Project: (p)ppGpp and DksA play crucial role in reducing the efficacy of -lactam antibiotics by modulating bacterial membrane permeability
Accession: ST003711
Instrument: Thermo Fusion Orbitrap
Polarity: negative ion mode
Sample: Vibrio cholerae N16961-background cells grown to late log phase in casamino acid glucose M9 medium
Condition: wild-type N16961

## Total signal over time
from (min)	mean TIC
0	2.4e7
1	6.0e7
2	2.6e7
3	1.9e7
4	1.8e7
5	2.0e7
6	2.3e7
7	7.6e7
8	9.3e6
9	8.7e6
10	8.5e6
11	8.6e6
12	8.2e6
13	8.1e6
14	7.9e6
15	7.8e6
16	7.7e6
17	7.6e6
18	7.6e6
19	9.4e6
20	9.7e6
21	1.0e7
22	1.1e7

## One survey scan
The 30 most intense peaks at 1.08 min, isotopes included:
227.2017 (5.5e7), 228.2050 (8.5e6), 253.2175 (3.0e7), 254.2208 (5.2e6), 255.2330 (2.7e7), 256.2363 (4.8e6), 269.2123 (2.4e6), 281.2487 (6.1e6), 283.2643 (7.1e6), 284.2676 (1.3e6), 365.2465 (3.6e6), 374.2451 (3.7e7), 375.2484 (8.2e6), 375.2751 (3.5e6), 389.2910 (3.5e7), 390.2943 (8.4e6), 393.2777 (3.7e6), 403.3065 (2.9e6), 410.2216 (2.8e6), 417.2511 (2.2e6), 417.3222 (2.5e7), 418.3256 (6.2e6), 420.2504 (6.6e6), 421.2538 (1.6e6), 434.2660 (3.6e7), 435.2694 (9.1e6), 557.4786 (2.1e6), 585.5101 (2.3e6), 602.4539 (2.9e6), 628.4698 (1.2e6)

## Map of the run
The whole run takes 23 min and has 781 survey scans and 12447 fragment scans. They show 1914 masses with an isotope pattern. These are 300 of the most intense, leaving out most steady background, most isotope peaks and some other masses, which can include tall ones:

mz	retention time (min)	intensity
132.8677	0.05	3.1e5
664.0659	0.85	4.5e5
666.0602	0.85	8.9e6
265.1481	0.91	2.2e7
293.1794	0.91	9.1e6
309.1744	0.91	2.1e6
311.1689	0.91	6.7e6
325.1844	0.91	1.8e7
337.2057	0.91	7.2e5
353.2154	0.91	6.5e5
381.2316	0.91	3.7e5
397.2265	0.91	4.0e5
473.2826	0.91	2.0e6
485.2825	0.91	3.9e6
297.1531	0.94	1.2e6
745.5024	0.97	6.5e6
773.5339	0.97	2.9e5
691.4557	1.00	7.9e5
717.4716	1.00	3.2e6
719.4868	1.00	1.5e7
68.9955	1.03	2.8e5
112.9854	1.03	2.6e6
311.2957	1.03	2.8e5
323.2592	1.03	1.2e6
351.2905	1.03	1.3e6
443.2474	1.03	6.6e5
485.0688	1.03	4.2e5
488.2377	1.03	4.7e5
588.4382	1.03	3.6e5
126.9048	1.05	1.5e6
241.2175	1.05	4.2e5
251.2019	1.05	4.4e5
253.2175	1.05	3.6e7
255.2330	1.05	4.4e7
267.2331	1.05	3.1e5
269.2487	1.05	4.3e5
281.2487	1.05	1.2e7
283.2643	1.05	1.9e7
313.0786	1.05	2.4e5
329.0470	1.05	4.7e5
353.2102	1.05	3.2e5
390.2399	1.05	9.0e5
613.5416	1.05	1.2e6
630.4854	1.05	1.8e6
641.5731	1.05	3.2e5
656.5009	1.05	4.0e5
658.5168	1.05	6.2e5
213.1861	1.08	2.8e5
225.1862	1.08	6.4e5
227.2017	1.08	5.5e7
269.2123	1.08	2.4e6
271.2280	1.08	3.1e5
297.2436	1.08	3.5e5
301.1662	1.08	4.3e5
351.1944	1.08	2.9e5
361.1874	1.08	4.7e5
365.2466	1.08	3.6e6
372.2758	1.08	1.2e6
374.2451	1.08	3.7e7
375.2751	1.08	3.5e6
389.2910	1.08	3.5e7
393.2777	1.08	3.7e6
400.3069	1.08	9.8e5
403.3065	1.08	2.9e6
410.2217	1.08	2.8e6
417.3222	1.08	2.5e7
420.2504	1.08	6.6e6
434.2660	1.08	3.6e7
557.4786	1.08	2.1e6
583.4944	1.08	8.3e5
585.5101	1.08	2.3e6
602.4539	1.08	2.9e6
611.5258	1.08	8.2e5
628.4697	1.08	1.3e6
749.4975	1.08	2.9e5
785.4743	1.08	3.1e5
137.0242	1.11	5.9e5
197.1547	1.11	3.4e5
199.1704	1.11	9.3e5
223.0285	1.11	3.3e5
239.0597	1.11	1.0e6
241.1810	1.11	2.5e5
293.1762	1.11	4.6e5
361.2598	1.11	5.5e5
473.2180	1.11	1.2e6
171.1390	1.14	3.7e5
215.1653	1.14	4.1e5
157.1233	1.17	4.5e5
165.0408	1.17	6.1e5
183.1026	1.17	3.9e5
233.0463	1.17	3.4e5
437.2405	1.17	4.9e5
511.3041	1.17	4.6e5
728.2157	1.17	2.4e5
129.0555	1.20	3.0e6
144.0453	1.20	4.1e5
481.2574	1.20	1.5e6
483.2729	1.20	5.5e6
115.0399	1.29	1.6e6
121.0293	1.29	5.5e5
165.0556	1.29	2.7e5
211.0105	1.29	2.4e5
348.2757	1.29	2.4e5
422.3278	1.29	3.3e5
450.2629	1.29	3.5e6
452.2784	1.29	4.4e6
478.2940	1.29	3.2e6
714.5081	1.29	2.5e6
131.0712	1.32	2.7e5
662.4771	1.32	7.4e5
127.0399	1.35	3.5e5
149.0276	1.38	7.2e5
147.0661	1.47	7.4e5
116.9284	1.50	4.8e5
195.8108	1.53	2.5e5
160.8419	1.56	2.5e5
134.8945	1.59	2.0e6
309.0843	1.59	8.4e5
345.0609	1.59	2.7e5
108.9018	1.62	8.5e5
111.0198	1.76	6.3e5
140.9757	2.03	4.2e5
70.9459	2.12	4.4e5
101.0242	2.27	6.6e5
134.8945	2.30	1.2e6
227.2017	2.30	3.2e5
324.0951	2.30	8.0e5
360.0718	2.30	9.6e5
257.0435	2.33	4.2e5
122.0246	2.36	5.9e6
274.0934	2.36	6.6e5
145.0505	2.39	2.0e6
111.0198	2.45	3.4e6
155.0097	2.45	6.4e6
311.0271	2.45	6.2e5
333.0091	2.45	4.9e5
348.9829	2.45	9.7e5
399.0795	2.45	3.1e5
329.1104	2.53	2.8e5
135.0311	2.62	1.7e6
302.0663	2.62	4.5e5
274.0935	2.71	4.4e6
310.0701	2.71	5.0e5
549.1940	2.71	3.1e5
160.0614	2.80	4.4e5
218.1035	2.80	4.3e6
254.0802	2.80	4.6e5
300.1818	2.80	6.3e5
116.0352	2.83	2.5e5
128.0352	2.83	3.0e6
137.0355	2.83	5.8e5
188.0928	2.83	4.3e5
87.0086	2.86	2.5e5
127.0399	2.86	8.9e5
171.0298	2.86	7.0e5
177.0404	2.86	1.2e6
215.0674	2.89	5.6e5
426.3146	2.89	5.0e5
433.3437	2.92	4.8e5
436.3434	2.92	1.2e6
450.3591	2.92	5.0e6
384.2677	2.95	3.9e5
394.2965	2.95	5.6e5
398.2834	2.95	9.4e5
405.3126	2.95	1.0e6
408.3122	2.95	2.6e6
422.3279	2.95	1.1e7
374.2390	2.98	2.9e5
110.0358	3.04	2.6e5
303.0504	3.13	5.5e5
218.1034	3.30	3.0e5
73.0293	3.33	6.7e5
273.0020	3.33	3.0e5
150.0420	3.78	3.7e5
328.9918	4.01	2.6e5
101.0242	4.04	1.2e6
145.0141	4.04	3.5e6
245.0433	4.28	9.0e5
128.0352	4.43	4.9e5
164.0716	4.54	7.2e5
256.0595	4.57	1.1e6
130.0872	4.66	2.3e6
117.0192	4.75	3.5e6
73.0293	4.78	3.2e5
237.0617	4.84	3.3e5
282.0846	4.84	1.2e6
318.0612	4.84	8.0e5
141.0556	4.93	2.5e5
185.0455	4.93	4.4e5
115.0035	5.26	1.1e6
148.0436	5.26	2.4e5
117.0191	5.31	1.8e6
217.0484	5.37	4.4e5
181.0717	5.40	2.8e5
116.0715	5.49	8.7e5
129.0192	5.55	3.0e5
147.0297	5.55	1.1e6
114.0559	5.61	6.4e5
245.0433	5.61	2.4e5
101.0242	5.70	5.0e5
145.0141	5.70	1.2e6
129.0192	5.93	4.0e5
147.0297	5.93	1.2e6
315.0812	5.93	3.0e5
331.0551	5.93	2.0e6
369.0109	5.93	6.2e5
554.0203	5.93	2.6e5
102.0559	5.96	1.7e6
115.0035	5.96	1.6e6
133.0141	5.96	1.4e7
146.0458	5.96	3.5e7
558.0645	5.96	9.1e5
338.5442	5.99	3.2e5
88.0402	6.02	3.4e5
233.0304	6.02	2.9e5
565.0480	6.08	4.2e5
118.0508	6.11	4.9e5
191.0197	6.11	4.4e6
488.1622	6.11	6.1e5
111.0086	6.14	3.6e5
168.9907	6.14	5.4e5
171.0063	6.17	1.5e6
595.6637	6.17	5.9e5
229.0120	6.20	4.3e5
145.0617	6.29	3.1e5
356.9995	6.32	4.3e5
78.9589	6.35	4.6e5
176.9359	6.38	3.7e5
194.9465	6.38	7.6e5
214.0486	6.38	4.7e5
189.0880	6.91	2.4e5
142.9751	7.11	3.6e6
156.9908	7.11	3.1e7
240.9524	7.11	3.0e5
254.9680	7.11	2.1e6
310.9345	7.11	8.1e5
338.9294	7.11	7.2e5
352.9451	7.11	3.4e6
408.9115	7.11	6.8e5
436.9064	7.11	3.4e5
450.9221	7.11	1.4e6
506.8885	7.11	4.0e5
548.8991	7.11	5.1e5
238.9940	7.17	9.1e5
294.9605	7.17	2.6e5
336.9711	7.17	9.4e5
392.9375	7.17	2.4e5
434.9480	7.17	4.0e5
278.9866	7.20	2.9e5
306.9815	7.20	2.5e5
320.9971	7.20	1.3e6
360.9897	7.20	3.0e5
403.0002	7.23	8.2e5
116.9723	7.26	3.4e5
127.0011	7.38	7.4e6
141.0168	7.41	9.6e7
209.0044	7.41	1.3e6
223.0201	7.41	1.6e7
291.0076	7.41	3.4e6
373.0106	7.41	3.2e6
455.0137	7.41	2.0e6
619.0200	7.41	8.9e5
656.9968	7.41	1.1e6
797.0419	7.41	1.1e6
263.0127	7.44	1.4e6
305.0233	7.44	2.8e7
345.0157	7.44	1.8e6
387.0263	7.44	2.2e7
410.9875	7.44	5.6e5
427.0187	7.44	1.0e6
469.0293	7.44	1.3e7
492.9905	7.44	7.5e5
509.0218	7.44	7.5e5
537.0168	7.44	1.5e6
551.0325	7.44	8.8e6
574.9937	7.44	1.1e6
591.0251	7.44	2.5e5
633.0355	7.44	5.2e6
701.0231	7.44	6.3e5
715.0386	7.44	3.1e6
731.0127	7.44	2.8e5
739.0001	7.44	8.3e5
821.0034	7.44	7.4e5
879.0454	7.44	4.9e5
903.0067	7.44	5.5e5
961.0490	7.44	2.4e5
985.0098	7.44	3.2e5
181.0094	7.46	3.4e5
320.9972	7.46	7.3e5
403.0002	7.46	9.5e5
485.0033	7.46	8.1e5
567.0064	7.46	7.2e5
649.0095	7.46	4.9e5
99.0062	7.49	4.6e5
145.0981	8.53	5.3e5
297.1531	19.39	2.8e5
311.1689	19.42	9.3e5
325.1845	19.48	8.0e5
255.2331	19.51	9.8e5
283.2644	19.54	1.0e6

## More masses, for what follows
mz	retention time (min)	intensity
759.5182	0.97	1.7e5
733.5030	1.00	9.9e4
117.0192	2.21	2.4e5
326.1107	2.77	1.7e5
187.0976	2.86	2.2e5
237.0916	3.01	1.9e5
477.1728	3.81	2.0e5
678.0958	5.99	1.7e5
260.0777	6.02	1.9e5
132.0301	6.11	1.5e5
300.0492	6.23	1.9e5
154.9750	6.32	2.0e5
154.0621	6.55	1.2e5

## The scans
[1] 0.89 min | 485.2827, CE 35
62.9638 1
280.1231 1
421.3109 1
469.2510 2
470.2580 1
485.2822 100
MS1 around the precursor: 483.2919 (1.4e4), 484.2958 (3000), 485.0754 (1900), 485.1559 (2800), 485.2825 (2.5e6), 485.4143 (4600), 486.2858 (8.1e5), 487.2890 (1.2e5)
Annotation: [M-H]- of C29H43O4P; best candidate, uncertain: CC(C)(C)c1cc2c(c(C(C)(C)C)c1)OP(=O)(O)Oc1c(cc(C(C)(C)C)cc1C(C)(C)C)C2.
Possible structures for C29H43O4P [M-H]- (probability):
  CC(C)(C)c1cc2c(c(C(C)(C)C)c1)OP(=O)(O)Oc1c(cc(C(C)(C)C)cc1C(C)(C)C)C2: 0.52
  not listed: 0.48
Peak assignments:
  485.2822 precursor
  470.2580 C28H39O4P-•
  469.2510 C28H38O4P- (CH4 lost)
  280.1231 C15H21O3P-•

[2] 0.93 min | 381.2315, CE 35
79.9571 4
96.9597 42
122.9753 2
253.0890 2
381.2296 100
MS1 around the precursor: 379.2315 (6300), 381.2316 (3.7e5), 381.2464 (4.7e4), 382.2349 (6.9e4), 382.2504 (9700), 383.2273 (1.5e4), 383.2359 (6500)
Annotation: [M-H]- of C18H38O6S; a weak lead is 2-(2-tetradecoxyethoxy)ethyl hydrogen sulfate, CCCCCCCCCCCCCCOCCOCCOS(=O)(=O)O or something close to it. Likely class: Organic sulfuric acids and derivatives.
Peak assignments:
  381.2296 precursor
  122.9753 C2H3O4S-
  96.9597 HO4S-

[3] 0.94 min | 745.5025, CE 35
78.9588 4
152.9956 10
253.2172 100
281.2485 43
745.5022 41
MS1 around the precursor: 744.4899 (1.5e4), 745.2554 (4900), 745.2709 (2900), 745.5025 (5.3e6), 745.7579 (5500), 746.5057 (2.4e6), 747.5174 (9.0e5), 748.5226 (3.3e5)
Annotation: PG 16:1_18:1, C40H75O10P, [M-H]-; phosphatidylglycerol (or its isomer BMP) by its class-specific fragments.
Peak assignments:
  745.5022 precursor
  281.2485 C18H33O2-
  253.2172 C16H29O2-
  152.9956 C3H6O5P-
  78.9588 O3P-

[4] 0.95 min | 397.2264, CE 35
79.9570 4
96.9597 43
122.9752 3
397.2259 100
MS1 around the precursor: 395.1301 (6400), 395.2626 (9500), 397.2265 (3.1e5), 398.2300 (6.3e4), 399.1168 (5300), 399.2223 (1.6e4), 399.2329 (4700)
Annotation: [M-H]- of C18H38O7S; a weak lead is 2-[2-(2-dodecoxyethoxy)ethoxy]ethyl hydrogen sulfate, CCCCCCCCCCCCOCCOCCOCCOS(=O)(=O)O or something close to it. Likely class: Organic sulfuric acids and derivatives.
Peak assignments:
  397.2259 precursor
  122.9752 C2H3O4S-
  96.9597 HO4S-

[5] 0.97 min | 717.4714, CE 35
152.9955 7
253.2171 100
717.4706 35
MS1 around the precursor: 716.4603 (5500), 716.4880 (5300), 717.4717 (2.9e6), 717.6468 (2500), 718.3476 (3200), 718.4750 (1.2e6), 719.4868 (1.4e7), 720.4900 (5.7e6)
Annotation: Lipid: PG 16:1_16:1 (C38H71O10P, [M-H]-).
Peak assignments:
  717.4706 precursor
  253.2171 C16H29O2-
  152.9955 C3H6O5P-

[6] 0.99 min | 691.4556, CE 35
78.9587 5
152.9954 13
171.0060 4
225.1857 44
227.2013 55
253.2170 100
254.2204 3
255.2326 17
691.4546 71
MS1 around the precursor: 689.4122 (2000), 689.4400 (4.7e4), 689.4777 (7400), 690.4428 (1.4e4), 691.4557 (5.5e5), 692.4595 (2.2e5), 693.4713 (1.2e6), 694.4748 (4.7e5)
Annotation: Level 3: PG 14:0_16:1 | C36H69O10P | [M-H]-. Chain lengths come from the fragments; sn-positions and double-bond positions are open.
Peak assignments:
  691.4546 precursor
  255.2326 C16H31O2-
  253.2170 C16H29O2-
  227.2013 C14H27O2-
  225.1857 C14H25O2-
  152.9954 C3H6O5P-
  78.9587 O3P-

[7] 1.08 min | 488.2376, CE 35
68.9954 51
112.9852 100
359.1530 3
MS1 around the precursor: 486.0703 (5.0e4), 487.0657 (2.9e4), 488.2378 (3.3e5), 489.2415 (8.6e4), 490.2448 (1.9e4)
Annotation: [M+CF3COO]- of C21H33N3O3; best candidate, uncertain: CC(C)(C)C(=O)Nc1cc(NC(=O)C(C)(C)C)cc(NC(=O)C(C)(C)C)c1. Likely class: Benzene and substituted derivatives. This ion alone may not settle the call.
Peak assignments:
  112.9852 C2F3O2-
  68.9954 CF3-

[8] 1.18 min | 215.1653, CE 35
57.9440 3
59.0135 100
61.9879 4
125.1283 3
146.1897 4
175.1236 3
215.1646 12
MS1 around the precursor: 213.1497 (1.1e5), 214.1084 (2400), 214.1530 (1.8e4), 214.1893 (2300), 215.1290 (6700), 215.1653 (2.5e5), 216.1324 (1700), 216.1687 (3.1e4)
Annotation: [M-H]- of C12H24O3; a weak lead is 3-hydroxylauric acid, CCCCCCCCCC(O)CC(=O)O or something close to it.
Peak assignments:
  215.1646 precursor
  59.0135 C2H3O2-

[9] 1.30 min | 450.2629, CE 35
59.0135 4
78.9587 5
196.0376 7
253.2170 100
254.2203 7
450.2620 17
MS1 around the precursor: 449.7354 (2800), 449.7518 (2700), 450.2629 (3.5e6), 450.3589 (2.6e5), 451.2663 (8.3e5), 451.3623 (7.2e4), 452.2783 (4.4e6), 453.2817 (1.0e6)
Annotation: lysophosphatidylethanolamine; LPE 16:1; C21H42NO7P; [M-H]-.
Peak assignments:
  450.2620 precursor
  253.2170 C16H29O2-
  196.0376 C5H11NO5P-
  78.9587 O3P-
  59.0135 C2H3O2-

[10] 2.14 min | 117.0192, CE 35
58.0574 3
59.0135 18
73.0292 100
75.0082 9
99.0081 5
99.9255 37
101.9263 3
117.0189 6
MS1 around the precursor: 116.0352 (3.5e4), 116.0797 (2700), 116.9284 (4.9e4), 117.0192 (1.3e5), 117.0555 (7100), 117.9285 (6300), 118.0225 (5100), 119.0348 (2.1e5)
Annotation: [M-H]- of C4H6O4; best candidate, uncertain: Succinic acid, O=C(O)CCC(=O)O.
Possible structures for C4H6O4 [M-H]- (probability):
  Succinic acid, O=C(O)CCC(=O)O: 0.63
  not listed: 0.37
Peak assignments:
  117.0189 precursor
  99.0081 C4H3O3- (H2O lost)
  75.0082 C2H3O3- (C2H2O lost)
  73.0292 C3H5O2- (CO2 lost)
  59.0135 C2H3O2- (C2H2O2 lost)

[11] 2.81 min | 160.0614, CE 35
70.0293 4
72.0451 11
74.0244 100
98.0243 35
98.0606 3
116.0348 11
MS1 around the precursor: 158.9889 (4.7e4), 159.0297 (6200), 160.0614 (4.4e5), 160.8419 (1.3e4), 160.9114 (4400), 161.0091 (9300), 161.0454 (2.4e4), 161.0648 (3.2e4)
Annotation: [M-H]- of C6H11NO4; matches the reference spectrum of O=C(C)NC(C(=O)O)C(C)O.
Peak assignments:
  116.0348 C4H6NO3- (C2H4O lost)
  98.0243 C4H4NO2- (C2H6O2 lost)
  74.0244 C2H4NO2- glycinate
  72.0451 C3H6NO- (C3H4O3 lost)
  70.0293 C3H4NO- (C3H6O3 lost)

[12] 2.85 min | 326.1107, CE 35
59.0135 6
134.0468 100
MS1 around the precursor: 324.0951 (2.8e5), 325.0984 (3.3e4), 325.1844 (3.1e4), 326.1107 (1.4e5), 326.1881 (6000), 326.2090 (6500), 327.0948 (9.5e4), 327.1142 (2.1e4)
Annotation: Likely Adenosine, Nc1ncnc2c1ncn2C1OC(CO)C(O)C1O (C10H13N5O4, [M+CH3COO]-). Likely class: Purine nucleosides.
Possible structures for C10H13N5O4 [M+CH3COO]- (probability):
  Adenosine, Nc1ncnc2c1ncn2C1OC(CO)C(O)C1O: 0.72
  not listed: 0.28
Peak assignments:
  134.0468 C5H4N5- deprotonated adenine
  59.0135 C2H3O2-

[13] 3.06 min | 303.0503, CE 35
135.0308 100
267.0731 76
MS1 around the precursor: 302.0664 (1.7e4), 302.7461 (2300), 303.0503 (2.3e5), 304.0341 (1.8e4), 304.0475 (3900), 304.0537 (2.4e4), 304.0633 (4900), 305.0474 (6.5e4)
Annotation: Likely Inosine, O=c1nc[nH]c2c1ncn2C1OC(CO)C(O)C1O (C10H12N4O5, [M+Cl]-).
Possible structures for C10H12N4O5 [M+Cl]- (probability):
  Inosine, O=c1nc[nH]c2c1ncn2C1OC(CO)C(O)C1O: 0.78
  not listed: 0.22
Peak assignments:
  267.0731 C10H11N4O5- (HCl lost)
  135.0308 C5H3N4O- (piece *n1cnc2c(=O)nc[nH]c21)

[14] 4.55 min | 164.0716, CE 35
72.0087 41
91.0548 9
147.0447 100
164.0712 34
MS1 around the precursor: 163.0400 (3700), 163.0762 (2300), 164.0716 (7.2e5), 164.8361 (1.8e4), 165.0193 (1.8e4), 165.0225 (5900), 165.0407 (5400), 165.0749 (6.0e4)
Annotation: [M-H]- of C9H11NO2: Phenylalanine, NC(Cc1ccccc1)C(=O)O. Likely class: Carboxylic acids and derivatives.
Possible structures for C9H11NO2 [M-H]- (probability):
  Phenylalanine, NC(Cc1ccccc1)C(=O)O: 0.97
  not listed: 0.03
Peak assignments:
  164.0712 precursor
  147.0447 C9H7O2- (NH3 lost)
  91.0548 C7H7- (piece *Cc1ccccc1)
  72.0087 C2H2NO2- (C7H8 lost)

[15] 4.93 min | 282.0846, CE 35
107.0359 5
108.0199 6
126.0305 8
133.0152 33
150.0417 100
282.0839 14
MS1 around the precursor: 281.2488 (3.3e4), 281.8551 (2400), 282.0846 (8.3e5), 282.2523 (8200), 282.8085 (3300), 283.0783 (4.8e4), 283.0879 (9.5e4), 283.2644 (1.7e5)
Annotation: Neutral formula C10H13N5O5 ([M-H]-); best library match Guanosine, SMILES Nc1nc(=O)c2ncn(C3OC(CO)C(O)C3O)c2[nH]1. (Nucleosides, nucleotides, and analogues / Purine nucleosides).
Peak assignments:
  282.0839 precursor
  150.0417 C5H4N5O- (piece *n1cnc2c(=O)nc(N)[nH]c21)
  126.0305 C4H4N3O2-
  108.0199 C4H2N3O-
  107.0359 C4H3N4-

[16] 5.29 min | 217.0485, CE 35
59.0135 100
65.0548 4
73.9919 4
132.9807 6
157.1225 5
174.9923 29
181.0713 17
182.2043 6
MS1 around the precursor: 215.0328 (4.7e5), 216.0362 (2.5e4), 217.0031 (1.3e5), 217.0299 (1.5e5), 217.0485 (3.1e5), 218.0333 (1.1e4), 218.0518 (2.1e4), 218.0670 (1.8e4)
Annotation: Likely Mannitol, OCC(O)C(O)C(O)C(O)CO or a close isomer (C6H14O6, [M+Cl]-). Likely class: Organooxygen compounds.
Peak assignments:
  181.0713 C6H13O6- (HCl lost)
  59.0135 C2H3O2-

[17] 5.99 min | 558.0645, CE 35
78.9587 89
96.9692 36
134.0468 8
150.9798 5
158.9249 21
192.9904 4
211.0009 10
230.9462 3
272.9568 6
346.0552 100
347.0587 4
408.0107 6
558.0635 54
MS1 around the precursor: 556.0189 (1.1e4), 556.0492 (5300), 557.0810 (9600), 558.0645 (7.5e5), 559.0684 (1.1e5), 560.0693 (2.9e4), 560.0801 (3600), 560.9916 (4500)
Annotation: C15H23N5O14P2, seen as [M-H]-. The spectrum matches Adenosine 5'-diphosphoribose, Nc1ncnc2c1ncn2C1OC(COP(=O)(O)OP(=O)(O)OCC2OC(O)C(O)C2O)C(O)C1O (MSI level 2). The isomer Nc1ncnc2c1ncn2C1OC(COP(=O)(O)OP(=O)(O)OCC(O)C(O)C(O)C=O)C(O)C1O fits about as well. (Nucleosides, nucleotides, and analogues > Purine nucleotides).
Peak assignments:
  558.0635 precursor
  408.0107 C10H12N5O9P2-
  346.0552 C10H13N5O7P-
  150.9798 C3H4O5P-
  134.0468 C5H4N5-
  96.9692 H2O4P-
  78.9587 O3P-

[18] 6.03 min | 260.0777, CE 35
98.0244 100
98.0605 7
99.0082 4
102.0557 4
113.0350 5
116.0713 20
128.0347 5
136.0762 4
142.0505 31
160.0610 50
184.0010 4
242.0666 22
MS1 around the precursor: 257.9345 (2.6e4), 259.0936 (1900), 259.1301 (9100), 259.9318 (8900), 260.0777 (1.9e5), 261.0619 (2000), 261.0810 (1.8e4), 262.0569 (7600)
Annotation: [M-H]- of C10H15NO7; best candidate, uncertain: 2-(3-carboxypropanoylamino)hexanedioic acid, O=C(O)CCCC(NC(=O)CCC(=O)O)C(=O)O. Likely class: Carboxylic acids and derivatives.
Possible structures for C10H15NO7 [M-H]- (probability):
  2-(3-carboxypropanoylamino)hexanedioic acid, O=C(O)CCCC(NC(=O)CCC(=O)O)C(=O)O: 0.64
  not listed: 0.36
Peak assignments:
  242.0666 C10H12NO6- (H2O lost)
  160.0610 C6H10NO4-
  142.0505 C6H8NO3-
  136.0762 C8H10NO-
  128.0347 C5H6NO3-
  116.0713 C5H10NO2-
  99.0082 C4H3O3-
  98.0605 C5H8NO-
  98.0244 C4H4NO2-

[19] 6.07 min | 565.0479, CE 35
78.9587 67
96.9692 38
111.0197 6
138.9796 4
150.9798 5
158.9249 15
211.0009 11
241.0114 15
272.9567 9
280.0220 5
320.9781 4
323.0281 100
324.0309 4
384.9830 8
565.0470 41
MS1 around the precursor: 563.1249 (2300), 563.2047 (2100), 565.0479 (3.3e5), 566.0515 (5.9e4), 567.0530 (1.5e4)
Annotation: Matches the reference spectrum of Uridine diphosphate glucose. Formula C15H24N2O17P2, ion [M-H]-, structure O=c1nc(O)ccn1C1OC(COP(=O)(O)OP(=O)(O)OC2OC(CO)C(O)C(O)C2O)C(O)C1O. Isomers are not excluded. Belongs to Nucleosides, nucleotides, and analogues / Pyrimidine nucleotides.
Peak assignments:
  565.0470 precursor
  384.9830 C9H11N2O11P2-
  323.0281 C9H12N2O9P-
  280.0220 C8H11NO8P-
  241.0114 C6H10O8P-
  211.0009 C5H8O7P-
  150.9798 C3H4O5P-
  138.9796 C2H4O5P-
  111.0197 C4H3N2O2-
  96.9692 H2O4P-
  78.9587 O3P-

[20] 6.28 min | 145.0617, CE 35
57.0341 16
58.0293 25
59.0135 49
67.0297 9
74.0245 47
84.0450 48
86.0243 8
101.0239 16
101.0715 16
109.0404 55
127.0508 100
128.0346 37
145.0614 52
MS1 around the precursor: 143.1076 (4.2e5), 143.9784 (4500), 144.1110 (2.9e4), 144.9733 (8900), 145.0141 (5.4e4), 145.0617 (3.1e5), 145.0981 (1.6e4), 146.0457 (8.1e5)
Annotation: C5H10N2O3, seen as [M-H]-. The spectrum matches Glutamine, N=C(O)CCC(N)C(=O)O (MSI level 2). Regioisomers cannot be ruled out by MS2. (Carboxylic acids and derivatives).
Peak assignments:
  145.0614 precursor
  128.0346 C5H6NO3- (NH3 lost)
  127.0508 C5H7N2O2- (H2O lost)
  109.0404 C5H5N2O- (2 H2O lost)
  101.0715 C4H9N2O- (CO2 lost)
  86.0243 C3H4NO2- (C2H5NO lost)
  84.0450 C4H6NO- (CH3NO2 lost)
  74.0245 C2H4NO2- glycinate
  67.0297 C3H3N2- (C2H6O3 lost)
  58.0293 C2H4NO- (C3H5NO2 lost)

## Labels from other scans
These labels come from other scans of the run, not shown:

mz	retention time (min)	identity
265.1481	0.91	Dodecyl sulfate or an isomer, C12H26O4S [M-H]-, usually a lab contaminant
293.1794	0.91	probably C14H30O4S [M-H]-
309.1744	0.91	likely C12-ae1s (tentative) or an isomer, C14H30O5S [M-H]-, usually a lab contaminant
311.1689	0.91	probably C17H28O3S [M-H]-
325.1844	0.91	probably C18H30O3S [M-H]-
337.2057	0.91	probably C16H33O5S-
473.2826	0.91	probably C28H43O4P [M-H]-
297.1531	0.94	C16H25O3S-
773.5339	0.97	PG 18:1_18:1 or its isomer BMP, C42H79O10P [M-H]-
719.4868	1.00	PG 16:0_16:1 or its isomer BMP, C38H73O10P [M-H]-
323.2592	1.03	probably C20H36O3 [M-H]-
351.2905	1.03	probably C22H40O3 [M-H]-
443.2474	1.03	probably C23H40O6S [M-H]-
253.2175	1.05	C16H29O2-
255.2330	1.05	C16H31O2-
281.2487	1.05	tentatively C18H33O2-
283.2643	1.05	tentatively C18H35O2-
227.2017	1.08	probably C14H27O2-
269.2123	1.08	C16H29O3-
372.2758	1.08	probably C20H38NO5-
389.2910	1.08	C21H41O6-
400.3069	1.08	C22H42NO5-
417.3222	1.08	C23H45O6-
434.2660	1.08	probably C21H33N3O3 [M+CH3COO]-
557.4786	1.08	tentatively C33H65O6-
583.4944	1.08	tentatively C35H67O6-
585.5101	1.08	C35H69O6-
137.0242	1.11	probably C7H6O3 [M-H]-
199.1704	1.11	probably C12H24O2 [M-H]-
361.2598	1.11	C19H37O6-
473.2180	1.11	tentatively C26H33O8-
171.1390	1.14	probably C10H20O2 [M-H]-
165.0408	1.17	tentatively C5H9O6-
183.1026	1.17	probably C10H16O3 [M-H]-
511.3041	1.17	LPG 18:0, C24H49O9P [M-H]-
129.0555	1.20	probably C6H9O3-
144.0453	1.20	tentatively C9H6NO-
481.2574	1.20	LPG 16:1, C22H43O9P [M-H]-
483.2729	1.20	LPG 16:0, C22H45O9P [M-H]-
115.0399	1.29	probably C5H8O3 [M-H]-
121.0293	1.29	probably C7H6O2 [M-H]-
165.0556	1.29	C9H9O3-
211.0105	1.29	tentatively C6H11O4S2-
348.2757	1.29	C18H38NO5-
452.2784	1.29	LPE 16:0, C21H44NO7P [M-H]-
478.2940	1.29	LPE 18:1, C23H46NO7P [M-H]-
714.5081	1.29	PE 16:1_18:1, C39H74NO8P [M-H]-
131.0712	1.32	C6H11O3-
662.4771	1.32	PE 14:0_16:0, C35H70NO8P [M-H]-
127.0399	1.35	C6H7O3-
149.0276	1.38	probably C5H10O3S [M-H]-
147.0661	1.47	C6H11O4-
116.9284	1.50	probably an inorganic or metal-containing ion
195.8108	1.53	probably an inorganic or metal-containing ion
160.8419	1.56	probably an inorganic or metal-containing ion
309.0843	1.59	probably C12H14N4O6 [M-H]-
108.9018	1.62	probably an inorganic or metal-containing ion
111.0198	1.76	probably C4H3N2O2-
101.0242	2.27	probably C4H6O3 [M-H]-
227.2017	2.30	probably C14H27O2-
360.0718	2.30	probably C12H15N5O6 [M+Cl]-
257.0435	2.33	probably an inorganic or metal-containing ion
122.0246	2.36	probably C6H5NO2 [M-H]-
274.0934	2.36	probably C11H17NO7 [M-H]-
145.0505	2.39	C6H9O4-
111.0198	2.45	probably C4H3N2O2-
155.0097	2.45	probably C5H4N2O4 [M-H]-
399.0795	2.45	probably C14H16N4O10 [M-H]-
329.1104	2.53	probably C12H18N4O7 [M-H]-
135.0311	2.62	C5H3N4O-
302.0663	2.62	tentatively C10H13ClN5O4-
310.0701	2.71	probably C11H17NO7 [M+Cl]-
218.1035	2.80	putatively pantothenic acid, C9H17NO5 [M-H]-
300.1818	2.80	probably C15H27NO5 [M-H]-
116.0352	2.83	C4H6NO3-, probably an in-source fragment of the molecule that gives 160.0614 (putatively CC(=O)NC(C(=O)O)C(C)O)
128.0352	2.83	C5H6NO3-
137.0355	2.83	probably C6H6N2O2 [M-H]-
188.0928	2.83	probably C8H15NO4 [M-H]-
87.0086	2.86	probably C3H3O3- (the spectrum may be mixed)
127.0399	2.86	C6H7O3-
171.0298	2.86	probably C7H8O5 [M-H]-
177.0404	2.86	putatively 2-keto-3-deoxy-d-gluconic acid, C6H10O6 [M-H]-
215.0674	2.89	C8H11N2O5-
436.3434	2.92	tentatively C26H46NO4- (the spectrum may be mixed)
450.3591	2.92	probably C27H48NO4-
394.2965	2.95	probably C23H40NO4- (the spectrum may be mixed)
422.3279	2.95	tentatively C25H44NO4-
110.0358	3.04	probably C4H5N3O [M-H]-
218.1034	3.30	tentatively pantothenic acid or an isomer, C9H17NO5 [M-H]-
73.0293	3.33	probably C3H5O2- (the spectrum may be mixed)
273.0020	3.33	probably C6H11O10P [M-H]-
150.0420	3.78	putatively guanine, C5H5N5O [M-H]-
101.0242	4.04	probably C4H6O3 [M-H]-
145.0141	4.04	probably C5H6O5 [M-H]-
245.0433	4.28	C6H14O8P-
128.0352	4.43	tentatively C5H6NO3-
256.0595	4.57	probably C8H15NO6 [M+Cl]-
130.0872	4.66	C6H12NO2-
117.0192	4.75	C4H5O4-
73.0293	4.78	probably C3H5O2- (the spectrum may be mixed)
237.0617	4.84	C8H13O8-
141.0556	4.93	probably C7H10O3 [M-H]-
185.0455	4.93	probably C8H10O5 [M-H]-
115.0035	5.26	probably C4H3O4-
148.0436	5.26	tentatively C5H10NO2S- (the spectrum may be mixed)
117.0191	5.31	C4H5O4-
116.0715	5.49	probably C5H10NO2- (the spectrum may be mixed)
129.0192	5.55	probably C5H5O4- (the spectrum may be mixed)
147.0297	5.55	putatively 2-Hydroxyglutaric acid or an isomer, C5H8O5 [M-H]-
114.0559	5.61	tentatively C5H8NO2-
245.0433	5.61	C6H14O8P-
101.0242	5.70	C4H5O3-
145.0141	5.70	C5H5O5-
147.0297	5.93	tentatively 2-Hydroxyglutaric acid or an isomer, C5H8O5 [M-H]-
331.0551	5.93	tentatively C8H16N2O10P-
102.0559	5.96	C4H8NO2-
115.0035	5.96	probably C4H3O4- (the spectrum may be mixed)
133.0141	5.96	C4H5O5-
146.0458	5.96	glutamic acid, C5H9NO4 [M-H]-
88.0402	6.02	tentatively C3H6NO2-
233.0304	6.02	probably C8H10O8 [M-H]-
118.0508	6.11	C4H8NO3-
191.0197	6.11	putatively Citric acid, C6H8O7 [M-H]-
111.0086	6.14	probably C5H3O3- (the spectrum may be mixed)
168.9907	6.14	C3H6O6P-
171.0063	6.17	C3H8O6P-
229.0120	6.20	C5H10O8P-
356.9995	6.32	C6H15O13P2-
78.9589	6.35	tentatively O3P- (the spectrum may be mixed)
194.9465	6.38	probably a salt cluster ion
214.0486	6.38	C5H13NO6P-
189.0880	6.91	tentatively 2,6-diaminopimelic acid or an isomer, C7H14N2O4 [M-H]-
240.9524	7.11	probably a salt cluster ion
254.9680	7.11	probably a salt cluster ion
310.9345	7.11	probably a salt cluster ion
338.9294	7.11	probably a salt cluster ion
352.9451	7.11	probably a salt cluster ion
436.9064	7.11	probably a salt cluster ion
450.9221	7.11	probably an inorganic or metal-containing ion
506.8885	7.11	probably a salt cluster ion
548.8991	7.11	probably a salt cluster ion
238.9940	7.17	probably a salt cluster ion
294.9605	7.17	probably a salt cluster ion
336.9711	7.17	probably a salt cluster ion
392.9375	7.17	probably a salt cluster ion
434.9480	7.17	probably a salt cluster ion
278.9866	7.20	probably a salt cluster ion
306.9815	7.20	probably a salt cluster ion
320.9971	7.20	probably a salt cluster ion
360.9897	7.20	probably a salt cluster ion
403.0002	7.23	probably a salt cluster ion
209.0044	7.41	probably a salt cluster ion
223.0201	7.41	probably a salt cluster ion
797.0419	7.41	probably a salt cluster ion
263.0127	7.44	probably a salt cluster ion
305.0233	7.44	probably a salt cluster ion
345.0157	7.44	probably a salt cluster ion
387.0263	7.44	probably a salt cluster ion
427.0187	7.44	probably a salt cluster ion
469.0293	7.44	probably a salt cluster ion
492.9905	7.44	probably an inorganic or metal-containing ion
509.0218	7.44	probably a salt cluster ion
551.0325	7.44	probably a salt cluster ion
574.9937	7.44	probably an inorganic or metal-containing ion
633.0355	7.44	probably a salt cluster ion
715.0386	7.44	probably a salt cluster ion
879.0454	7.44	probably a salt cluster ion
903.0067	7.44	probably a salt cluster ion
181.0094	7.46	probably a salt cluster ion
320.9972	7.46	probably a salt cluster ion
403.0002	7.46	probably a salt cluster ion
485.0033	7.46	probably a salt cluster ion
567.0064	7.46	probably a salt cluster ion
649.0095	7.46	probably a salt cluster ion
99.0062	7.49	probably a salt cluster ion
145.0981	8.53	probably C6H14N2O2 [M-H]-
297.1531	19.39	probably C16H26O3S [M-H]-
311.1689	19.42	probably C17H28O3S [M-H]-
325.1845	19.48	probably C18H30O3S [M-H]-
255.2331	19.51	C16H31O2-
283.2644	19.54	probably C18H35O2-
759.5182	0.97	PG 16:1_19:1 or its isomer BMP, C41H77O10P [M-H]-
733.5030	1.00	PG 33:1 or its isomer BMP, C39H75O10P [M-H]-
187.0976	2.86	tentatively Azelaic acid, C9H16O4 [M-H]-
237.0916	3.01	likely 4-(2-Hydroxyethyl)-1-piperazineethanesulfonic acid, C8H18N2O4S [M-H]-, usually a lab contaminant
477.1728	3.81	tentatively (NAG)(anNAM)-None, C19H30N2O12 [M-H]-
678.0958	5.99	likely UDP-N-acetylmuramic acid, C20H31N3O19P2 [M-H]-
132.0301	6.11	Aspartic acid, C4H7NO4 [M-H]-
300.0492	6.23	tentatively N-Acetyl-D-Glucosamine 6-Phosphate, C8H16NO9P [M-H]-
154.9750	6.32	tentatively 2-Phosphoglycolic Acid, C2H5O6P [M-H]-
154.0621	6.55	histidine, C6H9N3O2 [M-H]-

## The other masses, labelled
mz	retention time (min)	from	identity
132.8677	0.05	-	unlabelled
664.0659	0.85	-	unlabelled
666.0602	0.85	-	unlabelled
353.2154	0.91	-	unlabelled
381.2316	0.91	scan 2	tentatively 2-(2-tetradecoxyethoxy)ethyl hydrogen sulfate or an isomer, C18H38O6S [M-H]-, usually a lab contaminant
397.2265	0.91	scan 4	tentatively 2-[2-(2-dodecoxyethoxy)ethoxy]ethyl hydrogen sulfate or an isomer, C18H38O7S [M-H]-, usually a lab contaminant
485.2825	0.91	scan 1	tentatively CC(C)(C)c1cc2c(c(C(C)(C)C)c1)OP(=O)(O)Oc1c(cc(C(C)(C)C)cc1C(C)(C)C)C2, C29H43O4P [M-H]-, usually a lab contaminant
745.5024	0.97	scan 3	PG 16:1_18:1 or its isomer BMP, C40H75O10P [M-H]-
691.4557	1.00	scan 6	PG 14:0_16:1 or its isomer BMP, C36H69O10P [M-H]-
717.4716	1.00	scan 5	PG 16:1_16:1 or its isomer BMP, C38H71O10P [M-H]-
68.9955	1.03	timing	probably an in-source fragment of the molecule that gives 488.2377 (C21H33N3O3), usually a lab contaminant
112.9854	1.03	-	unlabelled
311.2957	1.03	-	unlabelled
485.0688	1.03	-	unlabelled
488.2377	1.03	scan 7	tentatively CC(C)(C)C(=O)Nc1cc(NC(=O)C(C)(C)C)cc(NC(=O)C(C)(C)C)c1, C21H33N3O3 [M+CF3COO]-, usually a lab contaminant
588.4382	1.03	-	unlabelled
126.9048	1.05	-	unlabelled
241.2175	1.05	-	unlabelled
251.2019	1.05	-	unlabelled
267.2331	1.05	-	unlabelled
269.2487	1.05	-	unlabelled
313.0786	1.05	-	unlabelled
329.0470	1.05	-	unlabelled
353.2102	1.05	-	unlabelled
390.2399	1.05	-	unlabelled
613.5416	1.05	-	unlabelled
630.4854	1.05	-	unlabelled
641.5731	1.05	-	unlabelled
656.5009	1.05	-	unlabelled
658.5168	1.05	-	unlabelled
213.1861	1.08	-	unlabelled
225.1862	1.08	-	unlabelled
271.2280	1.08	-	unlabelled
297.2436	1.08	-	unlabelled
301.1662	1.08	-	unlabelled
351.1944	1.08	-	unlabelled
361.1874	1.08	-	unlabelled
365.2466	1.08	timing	probably [M+Cl]- of the molecule that gives 389.2910 (C19H38O4)
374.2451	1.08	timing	probably [M-H]- of the molecule that gives 434.2660 (C21H33N3O3)
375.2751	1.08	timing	probably [M+HCOO]- of the molecule that gives 389.2910 (C19H38O4)
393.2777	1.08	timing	probably [M+Cl]- of the molecule that gives 417.3222 (C21H42O4)
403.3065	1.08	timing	probably [M+HCOO]- of the molecule that gives 417.3222 (C21H42O4)
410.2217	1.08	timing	probably [M+Cl]- of the molecule that gives 434.2660 (C21H33N3O3)
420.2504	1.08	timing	probably [M+HCOO]- of the molecule that gives 434.2660 (C21H33N3O3)
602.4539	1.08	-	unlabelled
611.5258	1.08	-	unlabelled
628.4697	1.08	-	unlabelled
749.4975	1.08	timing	probably [2M-H]- of the molecule that gives 434.2660 (C21H33N3O3)
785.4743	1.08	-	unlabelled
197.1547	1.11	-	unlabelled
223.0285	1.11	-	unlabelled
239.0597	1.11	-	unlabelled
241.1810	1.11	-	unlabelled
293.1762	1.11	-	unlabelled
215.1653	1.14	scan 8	tentatively 3-hydroxylauric acid or an isomer, C12H24O3 [M-H]-
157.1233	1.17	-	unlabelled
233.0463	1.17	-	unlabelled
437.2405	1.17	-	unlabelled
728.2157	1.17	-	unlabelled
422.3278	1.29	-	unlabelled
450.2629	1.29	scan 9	LPE 16:1, C21H42NO7P [M-H]-
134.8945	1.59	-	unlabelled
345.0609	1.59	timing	probably [M+Cl]- of the molecule that gives 309.0843 (C12H14N4O6)
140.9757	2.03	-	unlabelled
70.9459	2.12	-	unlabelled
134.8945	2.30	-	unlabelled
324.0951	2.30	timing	probably [M-H]- of the molecule that gives 360.0718 (C12H15N5O6)
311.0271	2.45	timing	probably [2M-H]- of the molecule that gives 155.0097 (C5H4N2O4)
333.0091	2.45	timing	probably [2M+Na-2H]- of the molecule that gives 155.0097 (C5H4N2O4)
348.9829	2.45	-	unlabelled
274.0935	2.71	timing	probably [M-H]- of the molecule that gives 310.0701 (C11H17NO7)
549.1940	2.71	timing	probably [2M-H]- of the molecule that gives 310.0701 (C11H17NO7)
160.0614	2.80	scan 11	putatively CC(=O)NC(C(=O)O)C(C)O, C6H11NO4 [M-H]-
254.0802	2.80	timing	probably [M+Cl]- of the molecule that gives 218.1035 (putatively pantothenic acid)
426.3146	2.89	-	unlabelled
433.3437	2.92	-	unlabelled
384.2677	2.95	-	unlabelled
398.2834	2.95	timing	probably [M+Cl]- of the molecule that gives 422.3279 (tentatively C23H41NO2)
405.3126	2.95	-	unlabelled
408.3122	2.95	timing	probably [M+HCOO]- of the molecule that gives 422.3279 (tentatively C23H41NO2)
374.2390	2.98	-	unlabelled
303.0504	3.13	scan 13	likely Inosine, C10H12N4O5 [M+Cl]-
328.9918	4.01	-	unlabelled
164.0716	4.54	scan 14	Phenylalanine, C9H11NO2 [M-H]-
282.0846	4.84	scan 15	putatively Guanosine, C10H13N5O5 [M-H]-
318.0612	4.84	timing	probably [M+Cl]- of the molecule that gives 282.0846 (putatively Guanosine)
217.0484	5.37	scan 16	likely Mannitol or an isomer, C6H14O6 [M+Cl]-
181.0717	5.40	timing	probably [M-H]- of the molecule that gives 217.0484 (likely Mannitol or an isomer)
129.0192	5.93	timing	probably [M-H-H2O]- of the molecule that gives 147.0297 (tentatively 2-Hydroxyglutaric acid or an isomer)
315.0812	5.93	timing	probably [2M+Na-2H]- of the molecule that gives 146.0458 (glutamic acid)
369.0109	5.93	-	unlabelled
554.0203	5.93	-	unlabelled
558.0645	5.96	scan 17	putatively Adenosine 5'-diphosphoribose or an isomer, C15H23N5O14P2 [M-H]-
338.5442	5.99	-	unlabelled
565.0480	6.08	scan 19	putatively Uridine diphosphate glucose or an isomer, C15H24N2O17P2 [M-H]-
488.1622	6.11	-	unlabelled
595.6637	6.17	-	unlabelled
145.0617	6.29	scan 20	putatively Glutamine, C5H10N2O3 [M-H]-
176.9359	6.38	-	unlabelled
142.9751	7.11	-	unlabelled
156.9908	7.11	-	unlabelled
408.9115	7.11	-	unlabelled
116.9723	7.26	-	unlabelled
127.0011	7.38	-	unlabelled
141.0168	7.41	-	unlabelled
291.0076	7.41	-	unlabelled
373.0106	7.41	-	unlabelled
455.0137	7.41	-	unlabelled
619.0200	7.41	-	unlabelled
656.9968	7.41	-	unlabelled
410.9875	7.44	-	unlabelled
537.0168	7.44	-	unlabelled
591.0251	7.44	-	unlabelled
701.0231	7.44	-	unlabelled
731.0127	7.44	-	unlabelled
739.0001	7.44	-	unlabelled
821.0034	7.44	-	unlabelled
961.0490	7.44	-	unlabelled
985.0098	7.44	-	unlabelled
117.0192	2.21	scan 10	tentatively Succinic acid, C4H6O4 [M-H]-
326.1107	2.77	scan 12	likely Adenosine, C10H13N5O4 [M+CH3COO]-
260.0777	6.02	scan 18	tentatively 2-(3-carboxypropanoylamino)hexanedioic acid, C10H15NO7 [M-H]-

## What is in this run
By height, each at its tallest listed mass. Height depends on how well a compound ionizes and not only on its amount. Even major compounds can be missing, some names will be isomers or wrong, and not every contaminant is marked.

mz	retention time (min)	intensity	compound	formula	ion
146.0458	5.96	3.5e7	glutamic acid	C5H9NO4	[M-H]-
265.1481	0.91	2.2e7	Dodecyl sulfate or an isomer, usually a lab contaminant	C12H26O4S	[M-H]-
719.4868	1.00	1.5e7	PG 16:0_16:1 or its isomer BMP	C38H73O10P	[M-H]-
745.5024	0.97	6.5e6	PG 16:1_18:1 or its isomer BMP	C40H75O10P	[M-H]-
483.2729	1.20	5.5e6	LPG 16:0	C22H45O9P	[M-H]-
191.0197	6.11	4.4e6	putatively Citric acid	C6H8O7	[M-H]-
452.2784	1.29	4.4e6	LPE 16:0	C21H44NO7P	[M-H]-
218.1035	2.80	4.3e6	putatively pantothenic acid	C9H17NO5	[M-H]-
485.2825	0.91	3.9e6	tentatively CC(C)(C)c1cc2c(c(C(C)(C)C)c1)OP(=O)(O)Oc1c(cc(C(C)(C)C)cc1C(C)(C)C)C2, usually a lab contaminant	C29H43O4P	[M-H]-
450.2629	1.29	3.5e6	LPE 16:1	C21H42NO7P	[M-H]-
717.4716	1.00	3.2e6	PG 16:1_16:1 or its isomer BMP	C38H71O10P	[M-H]-
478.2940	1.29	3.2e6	LPE 18:1	C23H46NO7P	[M-H]-
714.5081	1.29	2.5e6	PE 16:1_18:1	C39H74NO8P	[M-H]-
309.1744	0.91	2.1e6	likely C12-ae1s (tentative) or an isomer, usually a lab contaminant	C14H30O5S	[M-H]-
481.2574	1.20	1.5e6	LPG 16:1	C22H43O9P	[M-H]-
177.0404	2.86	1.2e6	putatively 2-keto-3-deoxy-d-gluconic acid	C6H10O6	[M-H]-
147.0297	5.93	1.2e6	tentatively 2-Hydroxyglutaric acid or an isomer	C5H8O5	[M-H]-
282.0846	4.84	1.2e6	putatively Guanosine	C10H13N5O5	[M-H]-
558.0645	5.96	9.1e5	putatively Adenosine 5'-diphosphoribose or an isomer	C15H23N5O14P2	[M-H]-
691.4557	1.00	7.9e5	PG 14:0_16:1 or its isomer BMP	C36H69O10P	[M-H]-
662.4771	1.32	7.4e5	PE 14:0_16:0	C35H70NO8P	[M-H]-
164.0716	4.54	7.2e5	Phenylalanine	C9H11NO2	[M-H]-
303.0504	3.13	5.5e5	likely Inosine	C10H12N4O5	[M+Cl]-
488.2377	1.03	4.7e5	tentatively CC(C)(C)C(=O)Nc1cc(NC(=O)C(C)(C)C)cc(NC(=O)C(C)(C)C)c1, usually a lab contaminant	C21H33N3O3	[M+CF3COO]-
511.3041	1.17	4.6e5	LPG 18:0	C24H49O9P	[M-H]-
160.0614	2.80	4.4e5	putatively CC(=O)NC(C(=O)O)C(C)O	C6H11NO4	[M-H]-
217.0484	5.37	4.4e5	likely Mannitol or an isomer	C6H14O6	[M+Cl]-
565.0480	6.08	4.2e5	putatively Uridine diphosphate glucose or an isomer	C15H24N2O17P2	[M-H]-
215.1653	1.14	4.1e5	tentatively 3-hydroxylauric acid or an isomer	C12H24O3	[M-H]-
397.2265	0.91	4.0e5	tentatively 2-[2-(2-dodecoxyethoxy)ethoxy]ethyl hydrogen sulfate or an isomer, usually a lab contaminant	C18H38O7S	[M-H]-
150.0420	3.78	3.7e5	putatively guanine	C5H5N5O	[M-H]-
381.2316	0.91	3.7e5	tentatively 2-(2-tetradecoxyethoxy)ethyl hydrogen sulfate or an isomer, usually a lab contaminant	C18H38O6S	[M-H]-
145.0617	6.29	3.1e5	putatively Glutamine	C5H10N2O3	[M-H]-
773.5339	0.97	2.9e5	PG 18:1_18:1 or its isomer BMP	C42H79O10P	[M-H]-
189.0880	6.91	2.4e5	tentatively 2,6-diaminopimelic acid or an isomer	C7H14N2O4	[M-H]-
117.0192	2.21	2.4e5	tentatively Succinic acid	C4H6O4	[M-H]-
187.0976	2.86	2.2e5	tentatively Azelaic acid	C9H16O4	[M-H]-
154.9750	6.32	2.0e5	tentatively 2-Phosphoglycolic Acid	C2H5O6P	[M-H]-
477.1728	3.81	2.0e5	tentatively (NAG)(anNAM)-None	C19H30N2O12	[M-H]-
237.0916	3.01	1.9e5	likely 4-(2-Hydroxyethyl)-1-piperazineethanesulfonic acid, usually a lab contaminant	C8H18N2O4S	[M-H]-
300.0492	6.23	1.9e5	tentatively N-Acetyl-D-Glucosamine 6-Phosphate	C8H16NO9P	[M-H]-
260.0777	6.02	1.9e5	tentatively 2-(3-carboxypropanoylamino)hexanedioic acid	C10H15NO7	[M-H]-
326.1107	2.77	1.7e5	likely Adenosine	C10H13N5O4	[M+CH3COO]-
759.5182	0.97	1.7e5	PG 16:1_19:1 or its isomer BMP	C41H77O10P	[M-H]-
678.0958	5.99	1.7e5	likely UDP-N-acetylmuramic acid	C20H31N3O19P2	[M-H]-
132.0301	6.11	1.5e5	Aspartic acid	C4H7NO4	[M-H]-
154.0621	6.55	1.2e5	histidine	C6H9N3O2	[M-H]-
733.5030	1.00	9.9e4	PG 33:1 or its isomer BMP	C39H75O10P	[M-H]-